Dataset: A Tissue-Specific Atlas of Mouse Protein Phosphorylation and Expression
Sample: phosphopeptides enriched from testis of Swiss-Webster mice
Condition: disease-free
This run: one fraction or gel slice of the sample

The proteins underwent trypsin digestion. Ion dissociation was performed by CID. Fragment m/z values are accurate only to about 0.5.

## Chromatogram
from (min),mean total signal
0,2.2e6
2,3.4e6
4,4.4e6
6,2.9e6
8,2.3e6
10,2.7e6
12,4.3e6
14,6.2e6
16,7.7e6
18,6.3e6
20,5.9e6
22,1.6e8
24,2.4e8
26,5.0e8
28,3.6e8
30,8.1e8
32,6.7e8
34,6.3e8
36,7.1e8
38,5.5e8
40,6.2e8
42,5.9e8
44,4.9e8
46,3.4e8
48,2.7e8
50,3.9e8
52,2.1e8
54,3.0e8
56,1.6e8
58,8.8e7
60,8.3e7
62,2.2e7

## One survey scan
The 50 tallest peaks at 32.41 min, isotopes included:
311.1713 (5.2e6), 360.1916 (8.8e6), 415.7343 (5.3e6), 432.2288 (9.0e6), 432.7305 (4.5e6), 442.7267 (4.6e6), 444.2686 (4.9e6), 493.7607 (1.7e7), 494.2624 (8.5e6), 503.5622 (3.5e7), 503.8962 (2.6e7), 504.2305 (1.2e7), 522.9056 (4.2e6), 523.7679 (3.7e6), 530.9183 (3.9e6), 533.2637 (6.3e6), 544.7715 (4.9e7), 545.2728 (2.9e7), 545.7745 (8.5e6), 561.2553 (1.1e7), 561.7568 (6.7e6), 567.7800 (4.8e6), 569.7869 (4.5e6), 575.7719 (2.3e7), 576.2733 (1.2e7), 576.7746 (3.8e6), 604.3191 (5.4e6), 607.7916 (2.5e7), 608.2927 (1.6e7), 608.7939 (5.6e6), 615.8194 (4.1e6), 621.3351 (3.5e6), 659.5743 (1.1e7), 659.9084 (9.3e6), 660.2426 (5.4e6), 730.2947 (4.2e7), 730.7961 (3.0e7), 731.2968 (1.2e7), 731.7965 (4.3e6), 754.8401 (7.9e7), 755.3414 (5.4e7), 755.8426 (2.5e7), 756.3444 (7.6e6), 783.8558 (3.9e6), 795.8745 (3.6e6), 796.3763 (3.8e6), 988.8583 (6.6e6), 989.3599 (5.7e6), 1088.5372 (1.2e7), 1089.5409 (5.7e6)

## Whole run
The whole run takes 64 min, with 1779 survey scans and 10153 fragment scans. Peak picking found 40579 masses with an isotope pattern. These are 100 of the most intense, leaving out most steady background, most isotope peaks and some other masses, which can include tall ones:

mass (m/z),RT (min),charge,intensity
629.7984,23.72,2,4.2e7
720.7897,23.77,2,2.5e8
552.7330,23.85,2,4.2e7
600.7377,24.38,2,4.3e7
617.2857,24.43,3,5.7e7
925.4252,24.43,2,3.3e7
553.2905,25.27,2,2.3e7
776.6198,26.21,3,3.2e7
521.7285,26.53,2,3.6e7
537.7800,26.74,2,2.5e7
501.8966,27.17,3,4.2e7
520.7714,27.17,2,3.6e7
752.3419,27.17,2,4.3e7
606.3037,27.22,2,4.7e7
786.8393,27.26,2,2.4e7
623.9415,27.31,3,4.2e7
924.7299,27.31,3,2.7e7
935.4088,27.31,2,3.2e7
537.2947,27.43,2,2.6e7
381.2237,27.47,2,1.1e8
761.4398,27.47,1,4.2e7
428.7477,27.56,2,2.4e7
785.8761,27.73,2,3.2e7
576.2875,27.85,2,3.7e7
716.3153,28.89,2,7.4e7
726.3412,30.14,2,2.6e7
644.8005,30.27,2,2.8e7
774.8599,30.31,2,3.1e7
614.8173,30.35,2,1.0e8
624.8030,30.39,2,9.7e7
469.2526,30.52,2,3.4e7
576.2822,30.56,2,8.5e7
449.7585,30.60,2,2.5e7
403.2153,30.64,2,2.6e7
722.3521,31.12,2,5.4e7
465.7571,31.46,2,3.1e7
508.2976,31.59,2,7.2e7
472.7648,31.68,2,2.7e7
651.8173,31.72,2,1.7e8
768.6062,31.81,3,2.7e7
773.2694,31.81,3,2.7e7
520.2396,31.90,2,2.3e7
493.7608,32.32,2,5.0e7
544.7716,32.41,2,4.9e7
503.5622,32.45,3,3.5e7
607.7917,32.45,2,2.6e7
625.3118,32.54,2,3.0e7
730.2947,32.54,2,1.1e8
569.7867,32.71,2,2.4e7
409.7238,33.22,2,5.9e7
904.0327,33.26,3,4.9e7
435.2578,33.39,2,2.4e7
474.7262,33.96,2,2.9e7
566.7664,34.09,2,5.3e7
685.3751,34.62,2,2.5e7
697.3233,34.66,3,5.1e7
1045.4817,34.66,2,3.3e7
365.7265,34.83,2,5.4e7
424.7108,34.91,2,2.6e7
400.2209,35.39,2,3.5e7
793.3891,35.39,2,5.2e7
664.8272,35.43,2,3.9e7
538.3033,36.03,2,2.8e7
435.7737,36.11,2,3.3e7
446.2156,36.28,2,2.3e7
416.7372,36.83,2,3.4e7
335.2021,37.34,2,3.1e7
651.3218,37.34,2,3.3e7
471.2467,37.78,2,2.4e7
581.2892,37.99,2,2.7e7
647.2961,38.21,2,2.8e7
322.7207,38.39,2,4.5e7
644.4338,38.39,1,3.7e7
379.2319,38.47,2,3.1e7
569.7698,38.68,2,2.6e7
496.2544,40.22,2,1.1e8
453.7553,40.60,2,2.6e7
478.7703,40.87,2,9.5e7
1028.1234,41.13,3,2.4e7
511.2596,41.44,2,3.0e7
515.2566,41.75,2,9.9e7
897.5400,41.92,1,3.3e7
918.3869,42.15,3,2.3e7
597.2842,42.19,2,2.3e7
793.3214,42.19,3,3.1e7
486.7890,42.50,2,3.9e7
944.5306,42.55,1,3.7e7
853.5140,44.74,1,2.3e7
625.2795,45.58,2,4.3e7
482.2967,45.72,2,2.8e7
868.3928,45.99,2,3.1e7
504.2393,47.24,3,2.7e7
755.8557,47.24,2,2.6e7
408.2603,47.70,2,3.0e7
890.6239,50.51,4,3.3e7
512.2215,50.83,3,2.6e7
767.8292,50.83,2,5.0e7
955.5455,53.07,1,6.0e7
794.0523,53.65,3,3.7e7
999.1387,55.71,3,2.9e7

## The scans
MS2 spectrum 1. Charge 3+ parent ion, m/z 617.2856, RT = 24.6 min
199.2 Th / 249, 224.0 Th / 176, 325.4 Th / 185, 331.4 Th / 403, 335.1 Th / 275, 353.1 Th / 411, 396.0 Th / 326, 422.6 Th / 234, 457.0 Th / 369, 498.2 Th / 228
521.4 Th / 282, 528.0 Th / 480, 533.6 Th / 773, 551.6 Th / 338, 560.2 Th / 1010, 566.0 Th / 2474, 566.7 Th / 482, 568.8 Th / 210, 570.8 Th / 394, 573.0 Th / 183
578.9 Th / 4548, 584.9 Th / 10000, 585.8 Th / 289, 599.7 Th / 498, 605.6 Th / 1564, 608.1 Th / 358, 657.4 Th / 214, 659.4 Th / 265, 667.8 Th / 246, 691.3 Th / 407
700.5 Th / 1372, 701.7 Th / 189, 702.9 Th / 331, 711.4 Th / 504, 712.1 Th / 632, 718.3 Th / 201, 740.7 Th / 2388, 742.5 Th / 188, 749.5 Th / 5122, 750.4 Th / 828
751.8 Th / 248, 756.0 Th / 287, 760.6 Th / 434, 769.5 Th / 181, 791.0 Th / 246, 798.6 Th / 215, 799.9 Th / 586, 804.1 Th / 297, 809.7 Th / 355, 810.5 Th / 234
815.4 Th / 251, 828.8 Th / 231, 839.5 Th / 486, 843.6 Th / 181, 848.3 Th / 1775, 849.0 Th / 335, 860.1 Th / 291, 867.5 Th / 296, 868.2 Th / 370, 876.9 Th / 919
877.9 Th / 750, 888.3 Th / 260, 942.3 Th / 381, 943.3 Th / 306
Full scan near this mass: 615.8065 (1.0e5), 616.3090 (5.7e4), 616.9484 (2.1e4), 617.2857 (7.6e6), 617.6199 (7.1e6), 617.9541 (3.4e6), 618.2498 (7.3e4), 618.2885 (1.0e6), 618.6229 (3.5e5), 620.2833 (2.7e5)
Assignment: PGPTPSGTNVGSSGRS[Phospho]PSK (prob. 55%); else PGPTPSGTNVGS[Phospho]SGRSPSK (prob. 25%); else PGPTPSGTNVGSSGRSPS[Phospho]K (prob. 10%); else PGPTPSGTNVGSS[Phospho]GRSPSK (prob. 5%)
Identified fragments under the best match: 353.1 -> b4 | 498.2 -> y4 | 521.4 -> y10++ | 560.2 -> y17-H2O+++ | 566.0 -> y17+++ | 584.9 -> parent-H3PO4+++ | 657.4 -> y13++ | 700.5 -> y7-H3PO4 or y15-H3PO4++ | 740.7 -> y15-H2O++ or y15-NH3++ | 749.5 -> y15++ | 848.3 -> y17++ | 876.9 -> y18++

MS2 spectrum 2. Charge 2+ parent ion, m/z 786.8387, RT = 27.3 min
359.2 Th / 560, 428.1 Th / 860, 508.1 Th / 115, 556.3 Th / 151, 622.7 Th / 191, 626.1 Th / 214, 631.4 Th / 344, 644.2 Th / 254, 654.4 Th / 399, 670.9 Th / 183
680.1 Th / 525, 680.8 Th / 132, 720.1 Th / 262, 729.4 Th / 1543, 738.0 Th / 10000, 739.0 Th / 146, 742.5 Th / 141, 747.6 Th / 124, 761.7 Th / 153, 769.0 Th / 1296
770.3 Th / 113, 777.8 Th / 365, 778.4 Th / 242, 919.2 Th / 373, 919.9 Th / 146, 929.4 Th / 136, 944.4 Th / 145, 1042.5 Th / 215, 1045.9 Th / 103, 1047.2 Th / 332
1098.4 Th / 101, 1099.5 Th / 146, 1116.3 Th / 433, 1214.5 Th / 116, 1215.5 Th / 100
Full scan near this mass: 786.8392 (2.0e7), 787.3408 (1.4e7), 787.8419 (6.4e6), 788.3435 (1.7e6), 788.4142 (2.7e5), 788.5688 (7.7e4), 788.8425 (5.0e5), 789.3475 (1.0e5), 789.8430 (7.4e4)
Assignment: DVNTTIC[Carbamidomethyl]DKS[Phospho]PSR (prob. 98%)
Identified fragments: 359.2 -> y3 | 428.1 -> y4-H3PO4 | 556.3 -> y5-H3PO4 | 626.1 -> b6-H2O | 644.2 -> b6 | 654.4 -> y5 | 720.1 -> y12-H2O++ | 729.4 -> y12++ | 738.0 -> parent-H3PO4++ | 769.0 -> y6 | 777.8 -> parent-H2O++ | 919.2 -> b8 | 944.4 -> y8-H3PO4 | 1042.5 -> y8 | 1047.2 -> b9 | 1116.3 -> b10-H3PO4

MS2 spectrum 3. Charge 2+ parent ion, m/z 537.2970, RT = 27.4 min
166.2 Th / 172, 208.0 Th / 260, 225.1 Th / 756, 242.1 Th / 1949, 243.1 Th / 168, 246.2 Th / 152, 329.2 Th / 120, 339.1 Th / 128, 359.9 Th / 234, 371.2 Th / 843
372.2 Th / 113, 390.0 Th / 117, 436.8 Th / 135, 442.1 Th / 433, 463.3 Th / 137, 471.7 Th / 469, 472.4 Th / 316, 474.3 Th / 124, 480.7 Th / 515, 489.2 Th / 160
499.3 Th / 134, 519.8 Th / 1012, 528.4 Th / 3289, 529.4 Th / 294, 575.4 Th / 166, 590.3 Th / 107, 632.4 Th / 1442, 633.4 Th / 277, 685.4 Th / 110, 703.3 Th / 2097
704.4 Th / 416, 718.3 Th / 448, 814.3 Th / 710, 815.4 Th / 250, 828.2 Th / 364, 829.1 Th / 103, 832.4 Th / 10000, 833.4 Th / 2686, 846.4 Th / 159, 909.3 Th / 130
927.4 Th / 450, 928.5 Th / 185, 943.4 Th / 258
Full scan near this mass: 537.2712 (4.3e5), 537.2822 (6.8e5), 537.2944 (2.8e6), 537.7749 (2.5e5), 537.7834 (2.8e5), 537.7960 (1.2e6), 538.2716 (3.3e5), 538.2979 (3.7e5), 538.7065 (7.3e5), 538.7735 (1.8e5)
Assignment: IQEAGTEVVK (prob. 99%)
Identified fragments: 225.1 -> b2-NH3 | 242.1 -> b2 | 246.2 -> y2 | 371.2 -> b3 | 372.2 -> b3 isotope | 442.1 -> b4 | 471.7 -> y9-H2O++ | 480.7 -> y9++ | 528.4 -> parent-H2O++ | 632.4 -> y6 | 633.4 -> y6 isotope | 703.3 -> y7 | 704.4 -> y7 isotope | 814.3 -> y8-H2O | 828.2 -> b8 | 829.1 -> b8 isotope | 832.4 -> y8 | 833.4 -> y8 isotope | 927.4 -> b9 | 928.5 -> b9 isotope | 943.4 -> y9-NH3

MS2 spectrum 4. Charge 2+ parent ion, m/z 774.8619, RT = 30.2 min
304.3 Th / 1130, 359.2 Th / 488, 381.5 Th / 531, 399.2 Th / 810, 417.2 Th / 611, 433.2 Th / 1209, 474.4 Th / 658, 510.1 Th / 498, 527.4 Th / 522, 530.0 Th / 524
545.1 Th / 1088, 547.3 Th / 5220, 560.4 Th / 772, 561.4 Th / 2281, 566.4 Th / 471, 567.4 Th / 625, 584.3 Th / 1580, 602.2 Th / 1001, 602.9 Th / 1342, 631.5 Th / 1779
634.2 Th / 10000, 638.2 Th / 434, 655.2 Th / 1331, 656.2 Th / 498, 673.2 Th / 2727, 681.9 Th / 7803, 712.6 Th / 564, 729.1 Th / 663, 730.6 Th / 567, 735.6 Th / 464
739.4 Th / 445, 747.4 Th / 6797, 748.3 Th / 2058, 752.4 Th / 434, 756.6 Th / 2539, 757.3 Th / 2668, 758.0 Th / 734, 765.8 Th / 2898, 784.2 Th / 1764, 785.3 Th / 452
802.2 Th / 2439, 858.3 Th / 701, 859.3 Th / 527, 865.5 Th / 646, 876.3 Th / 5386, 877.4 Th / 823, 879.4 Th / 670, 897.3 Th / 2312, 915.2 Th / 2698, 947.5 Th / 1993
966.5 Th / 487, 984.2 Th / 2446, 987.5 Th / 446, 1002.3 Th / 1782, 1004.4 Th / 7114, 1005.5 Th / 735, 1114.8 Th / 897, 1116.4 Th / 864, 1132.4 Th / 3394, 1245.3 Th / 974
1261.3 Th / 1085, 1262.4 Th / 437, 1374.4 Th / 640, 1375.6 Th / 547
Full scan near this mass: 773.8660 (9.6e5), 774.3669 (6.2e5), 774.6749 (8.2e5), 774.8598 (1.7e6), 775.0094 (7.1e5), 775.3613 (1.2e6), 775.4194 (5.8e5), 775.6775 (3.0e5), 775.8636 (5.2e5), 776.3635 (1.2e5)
Assignment: SVTEQGAELSNEER (prob. 99%)
Identified fragments: 304.3 -> y2 | 399.2 -> b4-H2O | 417.2 -> b4 | 433.2 -> y3 | 474.4 -> y8++ | 527.4 -> b5-H2O | 545.1 -> b5 | 547.3 -> y4 | 584.3 -> b6-H2O | 602.2 -> b6 | 631.5 -> y11++ | 634.2 -> y5 | 655.2 -> b7-H2O | 673.2 -> b7 | 681.9 -> y12++ | 729.1 -> y6-H2O | 747.4 -> y6 | 748.3 -> y6 isotope | 765.8 -> parent-H2O++ | 784.2 -> b8-H2O | 802.2 -> b8 | 858.3 -> y7-H2O | 876.3 -> y7 | 877.4 -> y7 isotope | 897.3 -> b9-H2O | 915.2 -> b9 | 947.5 -> y8 | 987.5 -> y9-NH3 | 1002.3 -> b10 | 1004.4 -> y9 | 1005.5 -> y9 isotope | 1116.4 -> b11 | 1132.4 -> y10 | 1245.3 -> b12 | 1261.3 -> y11 | 1262.4 -> y11 isotope | 1374.4 -> b13

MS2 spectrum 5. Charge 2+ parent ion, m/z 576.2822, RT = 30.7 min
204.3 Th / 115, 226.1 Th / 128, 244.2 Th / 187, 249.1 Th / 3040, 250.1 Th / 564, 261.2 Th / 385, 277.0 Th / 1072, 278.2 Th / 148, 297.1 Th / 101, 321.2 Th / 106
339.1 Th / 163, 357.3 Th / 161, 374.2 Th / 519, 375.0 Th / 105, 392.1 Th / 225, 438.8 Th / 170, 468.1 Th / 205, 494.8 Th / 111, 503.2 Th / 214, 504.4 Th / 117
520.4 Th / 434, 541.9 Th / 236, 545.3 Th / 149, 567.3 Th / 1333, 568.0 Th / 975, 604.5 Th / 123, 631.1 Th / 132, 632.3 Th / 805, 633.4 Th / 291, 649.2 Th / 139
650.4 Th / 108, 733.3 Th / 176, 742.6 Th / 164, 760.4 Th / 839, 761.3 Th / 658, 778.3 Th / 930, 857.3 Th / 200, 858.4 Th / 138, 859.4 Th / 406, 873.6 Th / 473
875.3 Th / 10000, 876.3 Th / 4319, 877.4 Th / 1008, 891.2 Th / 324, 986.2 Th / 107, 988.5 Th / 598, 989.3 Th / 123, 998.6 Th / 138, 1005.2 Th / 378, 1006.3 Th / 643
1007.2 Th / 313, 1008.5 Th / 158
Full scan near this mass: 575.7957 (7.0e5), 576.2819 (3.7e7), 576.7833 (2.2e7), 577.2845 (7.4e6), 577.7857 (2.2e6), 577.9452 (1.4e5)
Assignment: YIDQEELNK (prob. 99%)
Identified fragments: 249.1 -> a2 | 261.2 -> y2 | 277.0 -> b2 | 392.1 -> b3 | 520.4 -> b4 | 567.3 -> parent-H2O++ | 632.3 -> y5 | 633.4 -> y5 isotope | 760.4 -> y6 | 778.3 -> b6 | 857.3 -> y7-H2O | 873.6 -> b7-H2O | 875.3 -> y7 | 876.3 -> y7 isotope | 891.2 -> b7

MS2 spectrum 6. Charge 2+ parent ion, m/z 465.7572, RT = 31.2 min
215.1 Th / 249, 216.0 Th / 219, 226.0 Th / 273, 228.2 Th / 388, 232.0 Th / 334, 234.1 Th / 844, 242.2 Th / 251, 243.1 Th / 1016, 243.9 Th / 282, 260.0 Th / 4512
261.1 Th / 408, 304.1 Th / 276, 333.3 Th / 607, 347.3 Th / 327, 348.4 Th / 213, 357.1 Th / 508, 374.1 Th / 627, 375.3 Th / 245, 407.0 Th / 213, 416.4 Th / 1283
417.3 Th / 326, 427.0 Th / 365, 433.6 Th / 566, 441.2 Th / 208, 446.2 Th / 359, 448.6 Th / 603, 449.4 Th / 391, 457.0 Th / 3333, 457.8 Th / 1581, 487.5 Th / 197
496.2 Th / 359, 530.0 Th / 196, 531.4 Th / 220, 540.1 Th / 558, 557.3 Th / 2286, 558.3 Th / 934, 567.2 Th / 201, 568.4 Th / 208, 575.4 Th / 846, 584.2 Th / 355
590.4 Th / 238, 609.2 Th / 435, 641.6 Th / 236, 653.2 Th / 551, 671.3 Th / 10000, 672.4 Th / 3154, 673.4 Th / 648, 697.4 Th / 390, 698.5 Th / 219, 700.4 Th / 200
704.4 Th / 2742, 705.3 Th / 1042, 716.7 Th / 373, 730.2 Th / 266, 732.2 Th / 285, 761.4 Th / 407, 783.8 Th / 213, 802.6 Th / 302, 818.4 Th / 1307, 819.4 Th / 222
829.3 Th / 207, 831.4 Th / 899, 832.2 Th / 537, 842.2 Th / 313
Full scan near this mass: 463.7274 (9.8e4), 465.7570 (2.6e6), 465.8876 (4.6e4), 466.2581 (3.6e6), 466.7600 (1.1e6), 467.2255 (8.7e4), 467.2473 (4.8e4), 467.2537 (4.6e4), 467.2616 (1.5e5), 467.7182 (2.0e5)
Assignment: VC[Carbamidomethyl]NPIISK (prob. 95%)
Identified fragments: 232.0 -> a2 | 234.1 -> y2 | 260.0 -> b2 | 347.3 -> y3 | 357.1 -> b3-NH3 | 374.1 -> b3 | 416.4 -> y7++ | 457.0 -> parent-H2O++ | 557.3 -> y5 | 558.3 -> y5 isotope | 567.2 -> b5-NH3 | 584.2 -> b5 | 671.3 -> y6 | 672.4 -> y6 isotope | 697.4 -> b6 | 698.5 -> b6 isotope | 831.4 -> y7 | 832.2 -> y7 isotope

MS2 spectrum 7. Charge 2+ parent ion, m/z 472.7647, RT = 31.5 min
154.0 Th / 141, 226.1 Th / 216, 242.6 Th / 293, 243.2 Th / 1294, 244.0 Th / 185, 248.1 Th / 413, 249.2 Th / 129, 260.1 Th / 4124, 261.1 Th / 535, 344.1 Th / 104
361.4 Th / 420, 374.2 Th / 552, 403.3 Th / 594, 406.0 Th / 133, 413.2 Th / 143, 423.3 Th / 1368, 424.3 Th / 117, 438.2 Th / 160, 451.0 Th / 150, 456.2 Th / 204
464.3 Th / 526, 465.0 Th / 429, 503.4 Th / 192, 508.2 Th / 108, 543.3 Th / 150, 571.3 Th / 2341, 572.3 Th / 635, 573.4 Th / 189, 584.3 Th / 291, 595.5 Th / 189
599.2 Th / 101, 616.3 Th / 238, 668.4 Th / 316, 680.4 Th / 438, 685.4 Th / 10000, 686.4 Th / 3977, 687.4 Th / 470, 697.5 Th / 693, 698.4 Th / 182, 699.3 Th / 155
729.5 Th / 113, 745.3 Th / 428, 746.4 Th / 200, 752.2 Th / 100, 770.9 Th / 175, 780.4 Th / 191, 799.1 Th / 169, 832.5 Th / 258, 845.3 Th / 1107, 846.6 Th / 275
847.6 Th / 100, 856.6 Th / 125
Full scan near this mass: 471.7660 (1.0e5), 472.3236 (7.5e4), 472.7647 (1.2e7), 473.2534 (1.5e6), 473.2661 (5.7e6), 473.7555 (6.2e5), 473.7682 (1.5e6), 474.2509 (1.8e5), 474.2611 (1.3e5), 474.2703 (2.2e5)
Assignment: VC[Carbamidomethyl]NPIITK (prob. 99%)
Identified fragments: 248.1 -> y2 | 260.1 -> b2 | 361.4 -> y3 | 374.2 -> b3 | 423.3 -> y7++ | 571.3 -> y5 | 572.3 -> y5 isotope | 584.3 -> b5 | 668.4 -> y6-NH3 | 680.4 -> b6-NH3 | 685.4 -> y6 | 686.4 -> y6 isotope | 845.3 -> y7

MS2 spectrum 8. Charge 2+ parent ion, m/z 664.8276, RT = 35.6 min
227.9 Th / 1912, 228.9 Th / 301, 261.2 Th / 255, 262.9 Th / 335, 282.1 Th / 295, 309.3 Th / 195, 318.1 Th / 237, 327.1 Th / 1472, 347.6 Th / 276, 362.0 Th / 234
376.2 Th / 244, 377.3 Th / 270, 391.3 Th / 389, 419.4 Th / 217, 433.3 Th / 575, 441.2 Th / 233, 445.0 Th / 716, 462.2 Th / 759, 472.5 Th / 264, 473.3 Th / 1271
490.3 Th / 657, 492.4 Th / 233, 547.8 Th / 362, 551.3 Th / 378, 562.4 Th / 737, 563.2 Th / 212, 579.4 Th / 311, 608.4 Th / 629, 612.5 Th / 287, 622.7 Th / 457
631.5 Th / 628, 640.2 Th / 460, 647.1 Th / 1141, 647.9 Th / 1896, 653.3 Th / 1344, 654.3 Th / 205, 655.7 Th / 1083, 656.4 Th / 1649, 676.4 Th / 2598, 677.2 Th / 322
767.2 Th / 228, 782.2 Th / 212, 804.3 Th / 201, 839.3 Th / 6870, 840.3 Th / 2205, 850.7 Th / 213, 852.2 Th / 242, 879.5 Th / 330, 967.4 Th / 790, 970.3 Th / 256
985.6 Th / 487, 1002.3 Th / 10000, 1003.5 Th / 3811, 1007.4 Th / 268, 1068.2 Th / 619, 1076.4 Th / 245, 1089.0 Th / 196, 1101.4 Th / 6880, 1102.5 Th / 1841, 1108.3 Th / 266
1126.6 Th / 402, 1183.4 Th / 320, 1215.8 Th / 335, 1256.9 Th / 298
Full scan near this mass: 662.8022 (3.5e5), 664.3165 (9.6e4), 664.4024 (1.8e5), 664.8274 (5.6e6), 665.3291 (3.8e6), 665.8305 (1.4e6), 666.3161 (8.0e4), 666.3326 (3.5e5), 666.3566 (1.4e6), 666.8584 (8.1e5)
Assignment: INVYYNEATGGK (prob. 99%)
Identified fragments: 227.9 -> b2 | 261.2 -> y3 | 309.3 -> b3-H2O | 327.1 -> b3 | 362.0 -> y4 | 433.3 -> y5 | 462.2 -> a4 | 473.3 -> b4-NH3 | 490.3 -> b4 | 551.3 -> y10++ | 653.3 -> b5 | 654.3 -> b5 isotope | 655.7 -> parent-H2O++ | 676.4 -> y7 | 767.2 -> b6 | 839.3 -> y8 | 840.3 -> y8 isotope | 879.5 -> b7-NH3 | 967.4 -> b8 | 1002.3 -> y9 | 1003.5 -> y9 isotope | 1101.4 -> y10 | 1102.5 -> y10 isotope

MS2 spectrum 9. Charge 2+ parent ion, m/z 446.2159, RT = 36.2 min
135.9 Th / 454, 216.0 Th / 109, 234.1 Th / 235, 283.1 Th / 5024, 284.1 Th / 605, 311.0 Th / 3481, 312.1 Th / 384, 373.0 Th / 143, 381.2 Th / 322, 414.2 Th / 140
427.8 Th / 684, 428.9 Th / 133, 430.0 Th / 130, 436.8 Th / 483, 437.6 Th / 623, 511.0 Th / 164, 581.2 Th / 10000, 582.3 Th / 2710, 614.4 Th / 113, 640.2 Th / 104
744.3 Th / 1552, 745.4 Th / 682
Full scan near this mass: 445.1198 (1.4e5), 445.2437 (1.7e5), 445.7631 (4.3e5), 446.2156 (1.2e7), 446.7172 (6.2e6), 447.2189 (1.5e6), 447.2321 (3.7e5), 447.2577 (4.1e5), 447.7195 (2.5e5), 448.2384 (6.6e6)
Assignment: FYEAFSK (prob. 99%)
Identified fragments: 135.9 -> Y immonium | 234.1 -> y2 | 283.1 -> a2 | 311.0 -> b2 | 381.2 -> y3 | 581.2 -> y5 | 582.3 -> y5 isotope | 744.3 -> y6

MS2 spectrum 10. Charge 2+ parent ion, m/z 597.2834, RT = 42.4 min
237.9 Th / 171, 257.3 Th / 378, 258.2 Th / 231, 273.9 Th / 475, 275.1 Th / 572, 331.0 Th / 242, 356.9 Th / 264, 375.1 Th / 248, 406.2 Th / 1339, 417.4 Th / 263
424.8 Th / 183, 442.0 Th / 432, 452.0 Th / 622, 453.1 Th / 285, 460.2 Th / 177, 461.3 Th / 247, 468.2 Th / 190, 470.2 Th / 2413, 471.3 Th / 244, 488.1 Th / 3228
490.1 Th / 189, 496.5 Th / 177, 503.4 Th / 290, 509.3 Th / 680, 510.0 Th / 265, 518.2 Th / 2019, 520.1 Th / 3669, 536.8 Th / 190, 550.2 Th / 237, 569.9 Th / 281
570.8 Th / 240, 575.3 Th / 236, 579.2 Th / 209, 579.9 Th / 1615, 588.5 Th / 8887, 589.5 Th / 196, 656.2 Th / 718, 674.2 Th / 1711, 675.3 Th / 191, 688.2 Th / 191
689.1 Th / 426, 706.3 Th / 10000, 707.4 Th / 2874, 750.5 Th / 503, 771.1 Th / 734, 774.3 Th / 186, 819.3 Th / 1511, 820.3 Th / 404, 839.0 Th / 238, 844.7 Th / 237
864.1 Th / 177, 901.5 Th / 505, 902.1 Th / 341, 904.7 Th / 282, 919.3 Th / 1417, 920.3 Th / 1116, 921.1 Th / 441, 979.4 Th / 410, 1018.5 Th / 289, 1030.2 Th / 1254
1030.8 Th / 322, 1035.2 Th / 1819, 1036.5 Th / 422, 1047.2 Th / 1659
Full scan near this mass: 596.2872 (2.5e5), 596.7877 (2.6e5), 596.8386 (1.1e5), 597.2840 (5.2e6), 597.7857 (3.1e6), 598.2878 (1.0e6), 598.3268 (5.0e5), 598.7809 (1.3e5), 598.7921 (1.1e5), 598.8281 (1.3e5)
Assignment: SADTLWNMQK (prob. 99%)
Identified fragments: 273.9 -> b3 | 275.1 -> y2 | 375.1 -> b4 | 406.2 -> y3 | 470.2 -> b5-H2O | 471.3 -> b5-H2O isotope | 488.1 -> b5 | 518.2 -> y8++ | 520.1 -> y4 | 588.5 -> parent-H2O++ | 656.2 -> b6-H2O | 674.2 -> b6 | 675.3 -> b6 isotope | 689.1 -> y5-NH3 | 706.3 -> y5 | 707.4 -> y5 isotope | 819.3 -> y6 | 820.3 -> y6 isotope | 919.3 -> b8 | 920.3 -> y7 | 921.1 -> y7 isotope | 1047.2 -> b9

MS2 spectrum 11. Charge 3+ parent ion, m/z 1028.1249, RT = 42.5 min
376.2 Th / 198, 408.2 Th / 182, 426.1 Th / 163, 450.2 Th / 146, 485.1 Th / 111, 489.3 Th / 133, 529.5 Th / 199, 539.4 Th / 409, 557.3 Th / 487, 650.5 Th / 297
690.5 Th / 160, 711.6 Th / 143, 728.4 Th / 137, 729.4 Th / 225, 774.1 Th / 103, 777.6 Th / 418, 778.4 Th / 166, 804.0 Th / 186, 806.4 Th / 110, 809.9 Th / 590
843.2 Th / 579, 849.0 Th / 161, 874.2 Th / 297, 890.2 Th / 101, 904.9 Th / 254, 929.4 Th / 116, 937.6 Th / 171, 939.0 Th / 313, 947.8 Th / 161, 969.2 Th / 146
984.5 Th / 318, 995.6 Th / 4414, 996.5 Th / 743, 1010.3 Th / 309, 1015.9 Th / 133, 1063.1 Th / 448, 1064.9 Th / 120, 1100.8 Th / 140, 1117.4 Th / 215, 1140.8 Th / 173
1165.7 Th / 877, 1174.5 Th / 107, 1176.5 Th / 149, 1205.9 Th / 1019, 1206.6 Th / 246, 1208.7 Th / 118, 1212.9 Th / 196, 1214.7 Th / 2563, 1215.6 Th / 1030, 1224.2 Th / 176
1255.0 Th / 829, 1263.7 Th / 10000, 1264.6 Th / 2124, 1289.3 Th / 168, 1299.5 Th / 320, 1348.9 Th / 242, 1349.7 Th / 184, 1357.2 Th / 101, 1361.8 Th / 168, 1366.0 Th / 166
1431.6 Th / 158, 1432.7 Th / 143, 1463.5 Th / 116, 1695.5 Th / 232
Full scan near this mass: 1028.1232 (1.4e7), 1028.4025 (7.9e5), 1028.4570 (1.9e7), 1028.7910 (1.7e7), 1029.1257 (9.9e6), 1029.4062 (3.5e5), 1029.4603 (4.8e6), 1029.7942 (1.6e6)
Assignment: TGDLGIPPNPEDRS[Phospho]PS[Phospho]PEPIYNSEGKR (prob. 95%)
Identified fragments: 539.4 -> b6-H2O | 557.3 -> b6 | 939.0 -> y15++ | 995.6 -> parent-H3PO4+++ | 1117.4 -> y19-H3PO4++ | 1205.9 -> y20-H2O++ | 1206.6 -> b12 | 1214.7 -> y21-H3PO4++ | 1255.0 -> y21-NH3++ or y21-H2O++ | 1263.7 -> y21++ | 1299.5 -> y23-H3PO4++ | 1348.9 -> y23++

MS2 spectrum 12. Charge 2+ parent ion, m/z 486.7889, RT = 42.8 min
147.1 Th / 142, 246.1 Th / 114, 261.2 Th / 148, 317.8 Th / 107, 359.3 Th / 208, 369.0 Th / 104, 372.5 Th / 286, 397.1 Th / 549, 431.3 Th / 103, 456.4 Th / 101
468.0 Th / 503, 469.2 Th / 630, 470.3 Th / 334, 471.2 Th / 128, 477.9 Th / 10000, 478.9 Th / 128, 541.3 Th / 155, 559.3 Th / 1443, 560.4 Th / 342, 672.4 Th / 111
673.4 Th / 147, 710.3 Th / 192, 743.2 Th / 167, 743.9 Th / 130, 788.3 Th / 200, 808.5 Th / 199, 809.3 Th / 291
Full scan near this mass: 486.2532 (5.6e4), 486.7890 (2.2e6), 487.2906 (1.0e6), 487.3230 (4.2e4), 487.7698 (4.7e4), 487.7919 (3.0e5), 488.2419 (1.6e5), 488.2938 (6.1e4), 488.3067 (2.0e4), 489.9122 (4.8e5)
Assignment: QTALAELVK (prob. 99%)
Identified fragments: 359.3 -> y3 | 372.5 -> y7++ | 397.1 -> b4-NH3 | 477.9 -> parent-H2O++ | 559.3 -> y5 | 560.4 -> y5 isotope | 809.3 -> b8-NH3

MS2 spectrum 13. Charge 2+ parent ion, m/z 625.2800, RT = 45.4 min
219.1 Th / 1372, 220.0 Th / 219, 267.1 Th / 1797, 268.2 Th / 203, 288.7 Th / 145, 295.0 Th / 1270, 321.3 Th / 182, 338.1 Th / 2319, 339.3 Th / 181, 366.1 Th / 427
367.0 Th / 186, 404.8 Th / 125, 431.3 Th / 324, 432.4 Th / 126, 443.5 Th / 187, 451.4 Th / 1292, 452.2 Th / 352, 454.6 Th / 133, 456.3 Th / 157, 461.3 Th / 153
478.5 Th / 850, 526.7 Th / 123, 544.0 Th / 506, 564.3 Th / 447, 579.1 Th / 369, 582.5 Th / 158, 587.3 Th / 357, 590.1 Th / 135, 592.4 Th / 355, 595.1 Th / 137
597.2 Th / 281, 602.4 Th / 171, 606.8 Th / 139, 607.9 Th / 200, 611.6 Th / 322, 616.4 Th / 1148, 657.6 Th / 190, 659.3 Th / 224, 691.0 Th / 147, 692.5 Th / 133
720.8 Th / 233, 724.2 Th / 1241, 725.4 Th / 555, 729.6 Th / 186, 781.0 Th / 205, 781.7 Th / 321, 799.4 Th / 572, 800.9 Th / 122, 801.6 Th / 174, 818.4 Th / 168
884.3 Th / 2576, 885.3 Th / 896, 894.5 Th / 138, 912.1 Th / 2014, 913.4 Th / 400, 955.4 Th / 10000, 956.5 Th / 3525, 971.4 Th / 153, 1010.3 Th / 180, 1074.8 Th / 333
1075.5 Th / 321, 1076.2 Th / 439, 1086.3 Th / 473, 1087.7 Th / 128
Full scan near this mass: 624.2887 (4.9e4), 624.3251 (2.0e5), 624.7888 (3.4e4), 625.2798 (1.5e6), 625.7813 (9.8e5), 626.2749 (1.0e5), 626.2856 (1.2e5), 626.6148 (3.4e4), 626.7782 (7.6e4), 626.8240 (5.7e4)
Assignment: YMAC[Carbamidomethyl]C[Carbamidomethyl]LLYR (prob. 99%)
Identified fragments: 267.1 -> a2 | 295.0 -> b2 | 338.1 -> y2 or a3 | 366.1 -> b3 | 451.4 -> y3 | 452.2 -> y3 isotope | 478.5 -> y7++ | 564.3 -> y4 | 616.4 -> parent-H2O++ | 724.2 -> y5 | 725.4 -> y5 isotope | 799.4 -> b6 | 884.3 -> y6 | 885.3 -> y6 isotope | 912.1 -> b7 | 955.4 -> y7 | 956.5 -> y7 isotope | 1075.5 -> b8 | 1086.3 -> y8

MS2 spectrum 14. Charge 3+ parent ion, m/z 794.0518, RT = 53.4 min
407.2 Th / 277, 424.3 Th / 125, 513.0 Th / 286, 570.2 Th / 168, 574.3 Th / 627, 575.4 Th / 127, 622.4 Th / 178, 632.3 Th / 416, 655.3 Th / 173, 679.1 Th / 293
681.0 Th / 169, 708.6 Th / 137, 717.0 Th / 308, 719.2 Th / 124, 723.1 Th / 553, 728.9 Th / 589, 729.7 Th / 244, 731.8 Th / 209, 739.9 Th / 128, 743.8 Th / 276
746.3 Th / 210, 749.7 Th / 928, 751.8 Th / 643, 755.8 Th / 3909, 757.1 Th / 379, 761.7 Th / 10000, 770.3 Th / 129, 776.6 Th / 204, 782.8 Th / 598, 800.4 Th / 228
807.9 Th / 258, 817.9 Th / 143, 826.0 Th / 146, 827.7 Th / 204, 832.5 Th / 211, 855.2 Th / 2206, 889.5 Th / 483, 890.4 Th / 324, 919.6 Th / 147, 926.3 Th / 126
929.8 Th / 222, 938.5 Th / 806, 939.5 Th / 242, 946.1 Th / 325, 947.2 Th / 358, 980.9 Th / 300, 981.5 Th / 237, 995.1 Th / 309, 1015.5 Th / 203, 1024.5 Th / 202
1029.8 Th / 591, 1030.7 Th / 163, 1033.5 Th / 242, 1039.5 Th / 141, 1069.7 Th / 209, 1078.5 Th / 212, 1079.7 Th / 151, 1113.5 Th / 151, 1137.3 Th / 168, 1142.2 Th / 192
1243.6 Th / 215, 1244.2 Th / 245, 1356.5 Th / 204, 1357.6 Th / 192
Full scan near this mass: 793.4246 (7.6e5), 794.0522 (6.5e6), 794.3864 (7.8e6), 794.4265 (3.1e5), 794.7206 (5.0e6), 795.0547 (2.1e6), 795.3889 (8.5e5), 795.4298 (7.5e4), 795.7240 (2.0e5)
Assignment: HSS[Phospho]IS[Phospho]PVRLPLNSSLGAELSR (prob. 85%); else HS[Phospho]SIS[Phospho]PVRLPLNSSLGAELSR (prob. 15%)
Identified fragments under the best match: 407.2 -> b4-H3PO4 | 632.3 -> y6 | 679.1 -> y13++ | 757.1 -> y14++ | 761.7 -> parent-H3PO4+++ | 770.3 -> b7-H3PO4 | 832.5 -> y8 | 855.2 -> y16++ | 889.5 -> y17-H3PO4++ | 938.5 -> y17++ | 946.1 -> y18-H3PO4++ | 1015.5 -> y10-H2O | 1024.5 -> b8 | 1029.8 -> y19-H3PO4++ | 1033.5 -> y10 | 1078.5 -> y19++ | 1243.6 -> y12

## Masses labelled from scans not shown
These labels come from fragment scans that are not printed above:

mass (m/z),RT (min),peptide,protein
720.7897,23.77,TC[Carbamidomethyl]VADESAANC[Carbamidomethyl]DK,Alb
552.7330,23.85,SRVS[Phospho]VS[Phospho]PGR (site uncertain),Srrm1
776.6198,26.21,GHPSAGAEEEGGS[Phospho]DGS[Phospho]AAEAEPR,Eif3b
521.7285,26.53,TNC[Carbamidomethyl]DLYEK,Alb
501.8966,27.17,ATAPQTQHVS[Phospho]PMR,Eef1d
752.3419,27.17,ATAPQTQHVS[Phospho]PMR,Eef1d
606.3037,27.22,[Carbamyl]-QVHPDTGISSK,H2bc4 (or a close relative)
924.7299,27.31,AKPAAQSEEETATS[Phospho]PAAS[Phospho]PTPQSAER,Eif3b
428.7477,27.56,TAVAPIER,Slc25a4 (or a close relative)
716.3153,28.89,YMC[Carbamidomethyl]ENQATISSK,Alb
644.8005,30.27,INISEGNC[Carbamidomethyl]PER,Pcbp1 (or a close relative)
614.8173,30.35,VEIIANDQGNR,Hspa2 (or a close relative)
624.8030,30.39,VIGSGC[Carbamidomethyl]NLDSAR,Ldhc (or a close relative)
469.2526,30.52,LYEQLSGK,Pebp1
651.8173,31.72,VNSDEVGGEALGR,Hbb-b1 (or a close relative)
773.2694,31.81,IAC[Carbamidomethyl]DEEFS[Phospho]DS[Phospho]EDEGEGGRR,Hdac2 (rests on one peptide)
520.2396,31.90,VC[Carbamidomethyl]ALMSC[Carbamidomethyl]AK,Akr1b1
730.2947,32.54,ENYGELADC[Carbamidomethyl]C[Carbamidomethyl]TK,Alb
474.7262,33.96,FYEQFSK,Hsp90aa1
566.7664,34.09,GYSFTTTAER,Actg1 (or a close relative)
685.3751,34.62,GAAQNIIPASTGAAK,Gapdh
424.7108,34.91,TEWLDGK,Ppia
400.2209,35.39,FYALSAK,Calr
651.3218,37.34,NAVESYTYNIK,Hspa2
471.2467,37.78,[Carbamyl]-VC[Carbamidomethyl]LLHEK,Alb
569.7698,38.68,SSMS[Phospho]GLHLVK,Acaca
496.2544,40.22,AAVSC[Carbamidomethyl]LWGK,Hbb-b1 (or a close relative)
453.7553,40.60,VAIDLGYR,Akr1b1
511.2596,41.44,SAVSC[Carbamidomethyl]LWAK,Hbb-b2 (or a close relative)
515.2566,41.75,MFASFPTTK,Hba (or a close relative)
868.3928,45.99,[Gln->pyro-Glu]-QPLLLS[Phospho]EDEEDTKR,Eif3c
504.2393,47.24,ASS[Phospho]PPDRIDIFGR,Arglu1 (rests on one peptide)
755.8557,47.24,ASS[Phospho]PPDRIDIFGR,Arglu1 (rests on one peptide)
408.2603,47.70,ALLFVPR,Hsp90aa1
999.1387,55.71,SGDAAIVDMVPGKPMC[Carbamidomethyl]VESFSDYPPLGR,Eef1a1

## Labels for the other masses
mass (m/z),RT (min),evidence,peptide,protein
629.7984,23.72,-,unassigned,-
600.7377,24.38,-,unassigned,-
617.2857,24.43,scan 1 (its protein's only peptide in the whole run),PGPTPSGTNVGSSGRS[Phospho]PSK (site uncertain),Sec61b (rests on one peptide)
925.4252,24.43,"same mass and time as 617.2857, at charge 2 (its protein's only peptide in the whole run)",PGPTPSGTNVGSSGRS[Phospho]PSK (site uncertain),Sec61b (rests on one peptide)
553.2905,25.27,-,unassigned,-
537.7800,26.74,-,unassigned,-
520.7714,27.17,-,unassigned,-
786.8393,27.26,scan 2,DVNTTIC[Carbamidomethyl]DKS[Phospho]PSR,Sycp2
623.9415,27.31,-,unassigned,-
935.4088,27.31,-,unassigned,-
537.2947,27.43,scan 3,IQEAGTEVVK,Mdh2
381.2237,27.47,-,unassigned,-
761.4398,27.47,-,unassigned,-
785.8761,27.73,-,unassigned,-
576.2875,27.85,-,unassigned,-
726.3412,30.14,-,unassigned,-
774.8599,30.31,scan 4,SVTEQGAELSNEER,Ywhaz
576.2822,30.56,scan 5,YIDQEELNK,Hsp90aa1 (or a close relative)
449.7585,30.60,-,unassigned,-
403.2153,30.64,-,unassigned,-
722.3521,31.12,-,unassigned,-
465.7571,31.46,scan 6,VC[Carbamidomethyl]NPIISK,Hspa2
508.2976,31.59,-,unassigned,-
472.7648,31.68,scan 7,VC[Carbamidomethyl]NPIITK,Hspa8
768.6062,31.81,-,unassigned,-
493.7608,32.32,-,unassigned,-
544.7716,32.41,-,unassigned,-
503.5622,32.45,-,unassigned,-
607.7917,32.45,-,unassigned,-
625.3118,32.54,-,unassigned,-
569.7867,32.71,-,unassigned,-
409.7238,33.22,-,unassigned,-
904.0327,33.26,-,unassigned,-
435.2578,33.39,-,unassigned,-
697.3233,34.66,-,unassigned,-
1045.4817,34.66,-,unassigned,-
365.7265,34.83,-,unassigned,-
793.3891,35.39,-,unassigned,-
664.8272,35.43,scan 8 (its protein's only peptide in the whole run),INVYYNEATGGK,Tubb4b (rests on one peptide)
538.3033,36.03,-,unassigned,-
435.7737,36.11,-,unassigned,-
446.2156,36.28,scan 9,FYEAFSK,Hsp90ab1
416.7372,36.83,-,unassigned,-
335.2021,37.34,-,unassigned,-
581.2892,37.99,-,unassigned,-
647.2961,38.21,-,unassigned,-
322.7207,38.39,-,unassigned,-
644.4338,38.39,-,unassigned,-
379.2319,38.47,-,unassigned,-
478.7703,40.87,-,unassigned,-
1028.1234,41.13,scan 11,TGDLGIPPNPEDRS[Phospho]PS[Phospho]PEPIYNSEGKR,Sf1
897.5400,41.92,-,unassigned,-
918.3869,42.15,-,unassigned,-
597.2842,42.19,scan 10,SADTLWNMQK,Ldhc
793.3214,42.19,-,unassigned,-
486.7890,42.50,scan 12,QTALAELVK,Alb
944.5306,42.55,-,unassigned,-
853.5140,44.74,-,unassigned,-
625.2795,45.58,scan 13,YMAC[Carbamidomethyl]C[Carbamidomethyl]LLYR,Tuba1a (or a close relative)
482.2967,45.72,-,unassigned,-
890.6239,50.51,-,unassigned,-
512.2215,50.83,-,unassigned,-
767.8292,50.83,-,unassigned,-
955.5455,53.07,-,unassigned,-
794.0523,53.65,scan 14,HSS[Phospho]IS[Phospho]PVRLPLNSSLGAELSR (site uncertain),Cdk12

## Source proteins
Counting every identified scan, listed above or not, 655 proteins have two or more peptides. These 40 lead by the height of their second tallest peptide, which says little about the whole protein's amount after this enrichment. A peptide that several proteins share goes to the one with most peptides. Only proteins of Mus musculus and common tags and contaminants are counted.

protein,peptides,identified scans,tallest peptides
"Albumin (Alb, P07724)",21,36,2.5e8 1.1e8 7.4e7
"Hemoglobin subunit beta-1 (Hbb-b1, P02088)",6,7,1.7e8 1.1e8 2.0e7
"Actin, cytoplasmic 2 (Actg1, P63260) (or a close relative)",12,20,1.6e8 5.3e7 2.0e7
"Histone H2B type 1-C/E/G (H2bc4, Q6ZWY9) (or a close relative)",3,4,4.7e7 4.0e7 2.7e5
"Heat shock-related 70 kDa protein 2 (Hspa2, P17156)",13,15,1.0e8 3.3e7 3.1e7
"Heat shock protein HSP 90-alpha (Hsp90aa1, P07901)",13,18,8.5e7 3.0e7 2.9e7
"Elongation factor 1-alpha 1 (Eef1a1, P10126)",8,15,9.6e7 2.9e7 1.2e7
"Eukaryotic translation initiation factor 3 subunit B (Eif3b, Q8JZQ9)",5,16,3.2e7 2.7e7 7.6e4
"Collagen alpha-1(I) chain (Col1a1, P11087)",3,3,4.9e7 2.7e7 1.9e7
"Aldo-keto reductase family 1 member B1 (Akr1b1, P45376)",7,10,2.6e7 2.3e7 2.2e7
"L-lactate dehydrogenase C chain (Ldhc, P00342)",6,9,9.7e7 2.3e7 8.3e6
"Heat shock cognate 71 kDa protein (Hspa8, P63017)",5,9,2.7e7 2.3e7 1.4e7
"T-complex protein 1 subunit beta (Cct2, P80314)",6,6,2.6e7 2.1e7 2.8e6
"Peroxiredoxin-1 (Prdx1, P35700)",5,5,2.1e7 1.8e7 1.1e6
"Serine/arginine repetitive matrix protein 1 (Srrm1, Q52KI8)",7,18,4.2e7 1.7e7 6.1e6
"Heat shock protein HSP 90-beta (Hsp90ab1, P11499)",4,8,2.3e7 1.7e7 7.2e6
"Vimentin (Vim, P20152)",12,15,2.1e7 1.6e7 1.2e7
"Glyceraldehyde-3-phosphate dehydrogenase (Gapdh, P16858)",10,13,2.5e7 1.6e7 2.2e6
"Endoplasmin (Hsp90b1, P08113)",9,12,2.3e7 1.6e7 1.3e7
"Heterogeneous nuclear ribonucleoprotein K (Hnrnpk, P61979)",4,4,1.7e7 1.6e7 3.3e5
"Serotransferrin (Tf, Q921I1)",12,14,1.5e7 1.4e7 1.1e7
"Transitional endoplasmic reticulum ATPase (Vcp, Q01853)",8,9,1.7e7 1.4e7 3.6e6
"Heterogeneous nuclear ribonucleoproteins A2/B1 (Hnrnpa2b1, O88569)",6,9,1.8e7 1.4e7 9.8e6
"Histone H4 (H4c1, P62806)",4,6,1.7e7 1.4e7 4.1e6
"Hemoglobin subunit beta-2 (Hbb-b2, P02089)",4,5,3.0e7 1.4e7 3.4e6
"Endoplasmic reticulum chaperone BiP (Hspa5, P20029)",4,4,5.0e7 1.4e7 5.6e5
"Trypsin (P00761, Sus scrofa), a common contaminant",2,2,1.8e7 1.2e7
"Elongation factor 2 (Eef2, P58252)",7,8,1.9e7 1.1e7 7.6e6
"Aldehyde dehydrogenase, mitochondrial (Aldh2, P47738)",5,5,1.2e7 1.1e7 5.5e6
"Acylphosphatase-1 (Acyp1, P56376)",3,3,1.7e7 1.1e7 6.0e6
"Alpha-enolase (Eno1, P17182)",3,3,1.2e7 1.1e7 4.3e5
"Tubulin beta-5 chain (Tubb5, P99024)",12,25,1.2e7 1.0e7 8.5e6
"Y box protein 2 (Ybx2, B2RUF0)",3,6,2.2e7 1.0e7 1.3e6
"14-3-3 protein zeta/delta (Ywhaz, P63101)",2,4,3.1e7 1.0e7
"Small ribosomal subunit protein uS13 (Rps18, P62270)",4,4,1.2e7 9.6e6 6.8e6
"Tubulin alpha-1A chain (Tuba1a, P68369) (or a close relative)",8,11,4.3e7 9.5e6 1.2e6
"Elongation factor 1-delta (Eef1d, P57776)",5,7,4.3e7 9.1e6 1.4e6
"Small ribosomal subunit protein uS3 (Rps3, P62908)",6,6,9.0e6 8.6e6 6.5e6
"T-complex protein 1 subunit gamma (Cct3, P80318)",5,5,1.2e7 8.5e6 7.6e6
"Alpha-1-antitrypsin 1-1 (Serpina1a, P07758) (or a close relative)",6,7,2.2e7 8.4e6 7.5e6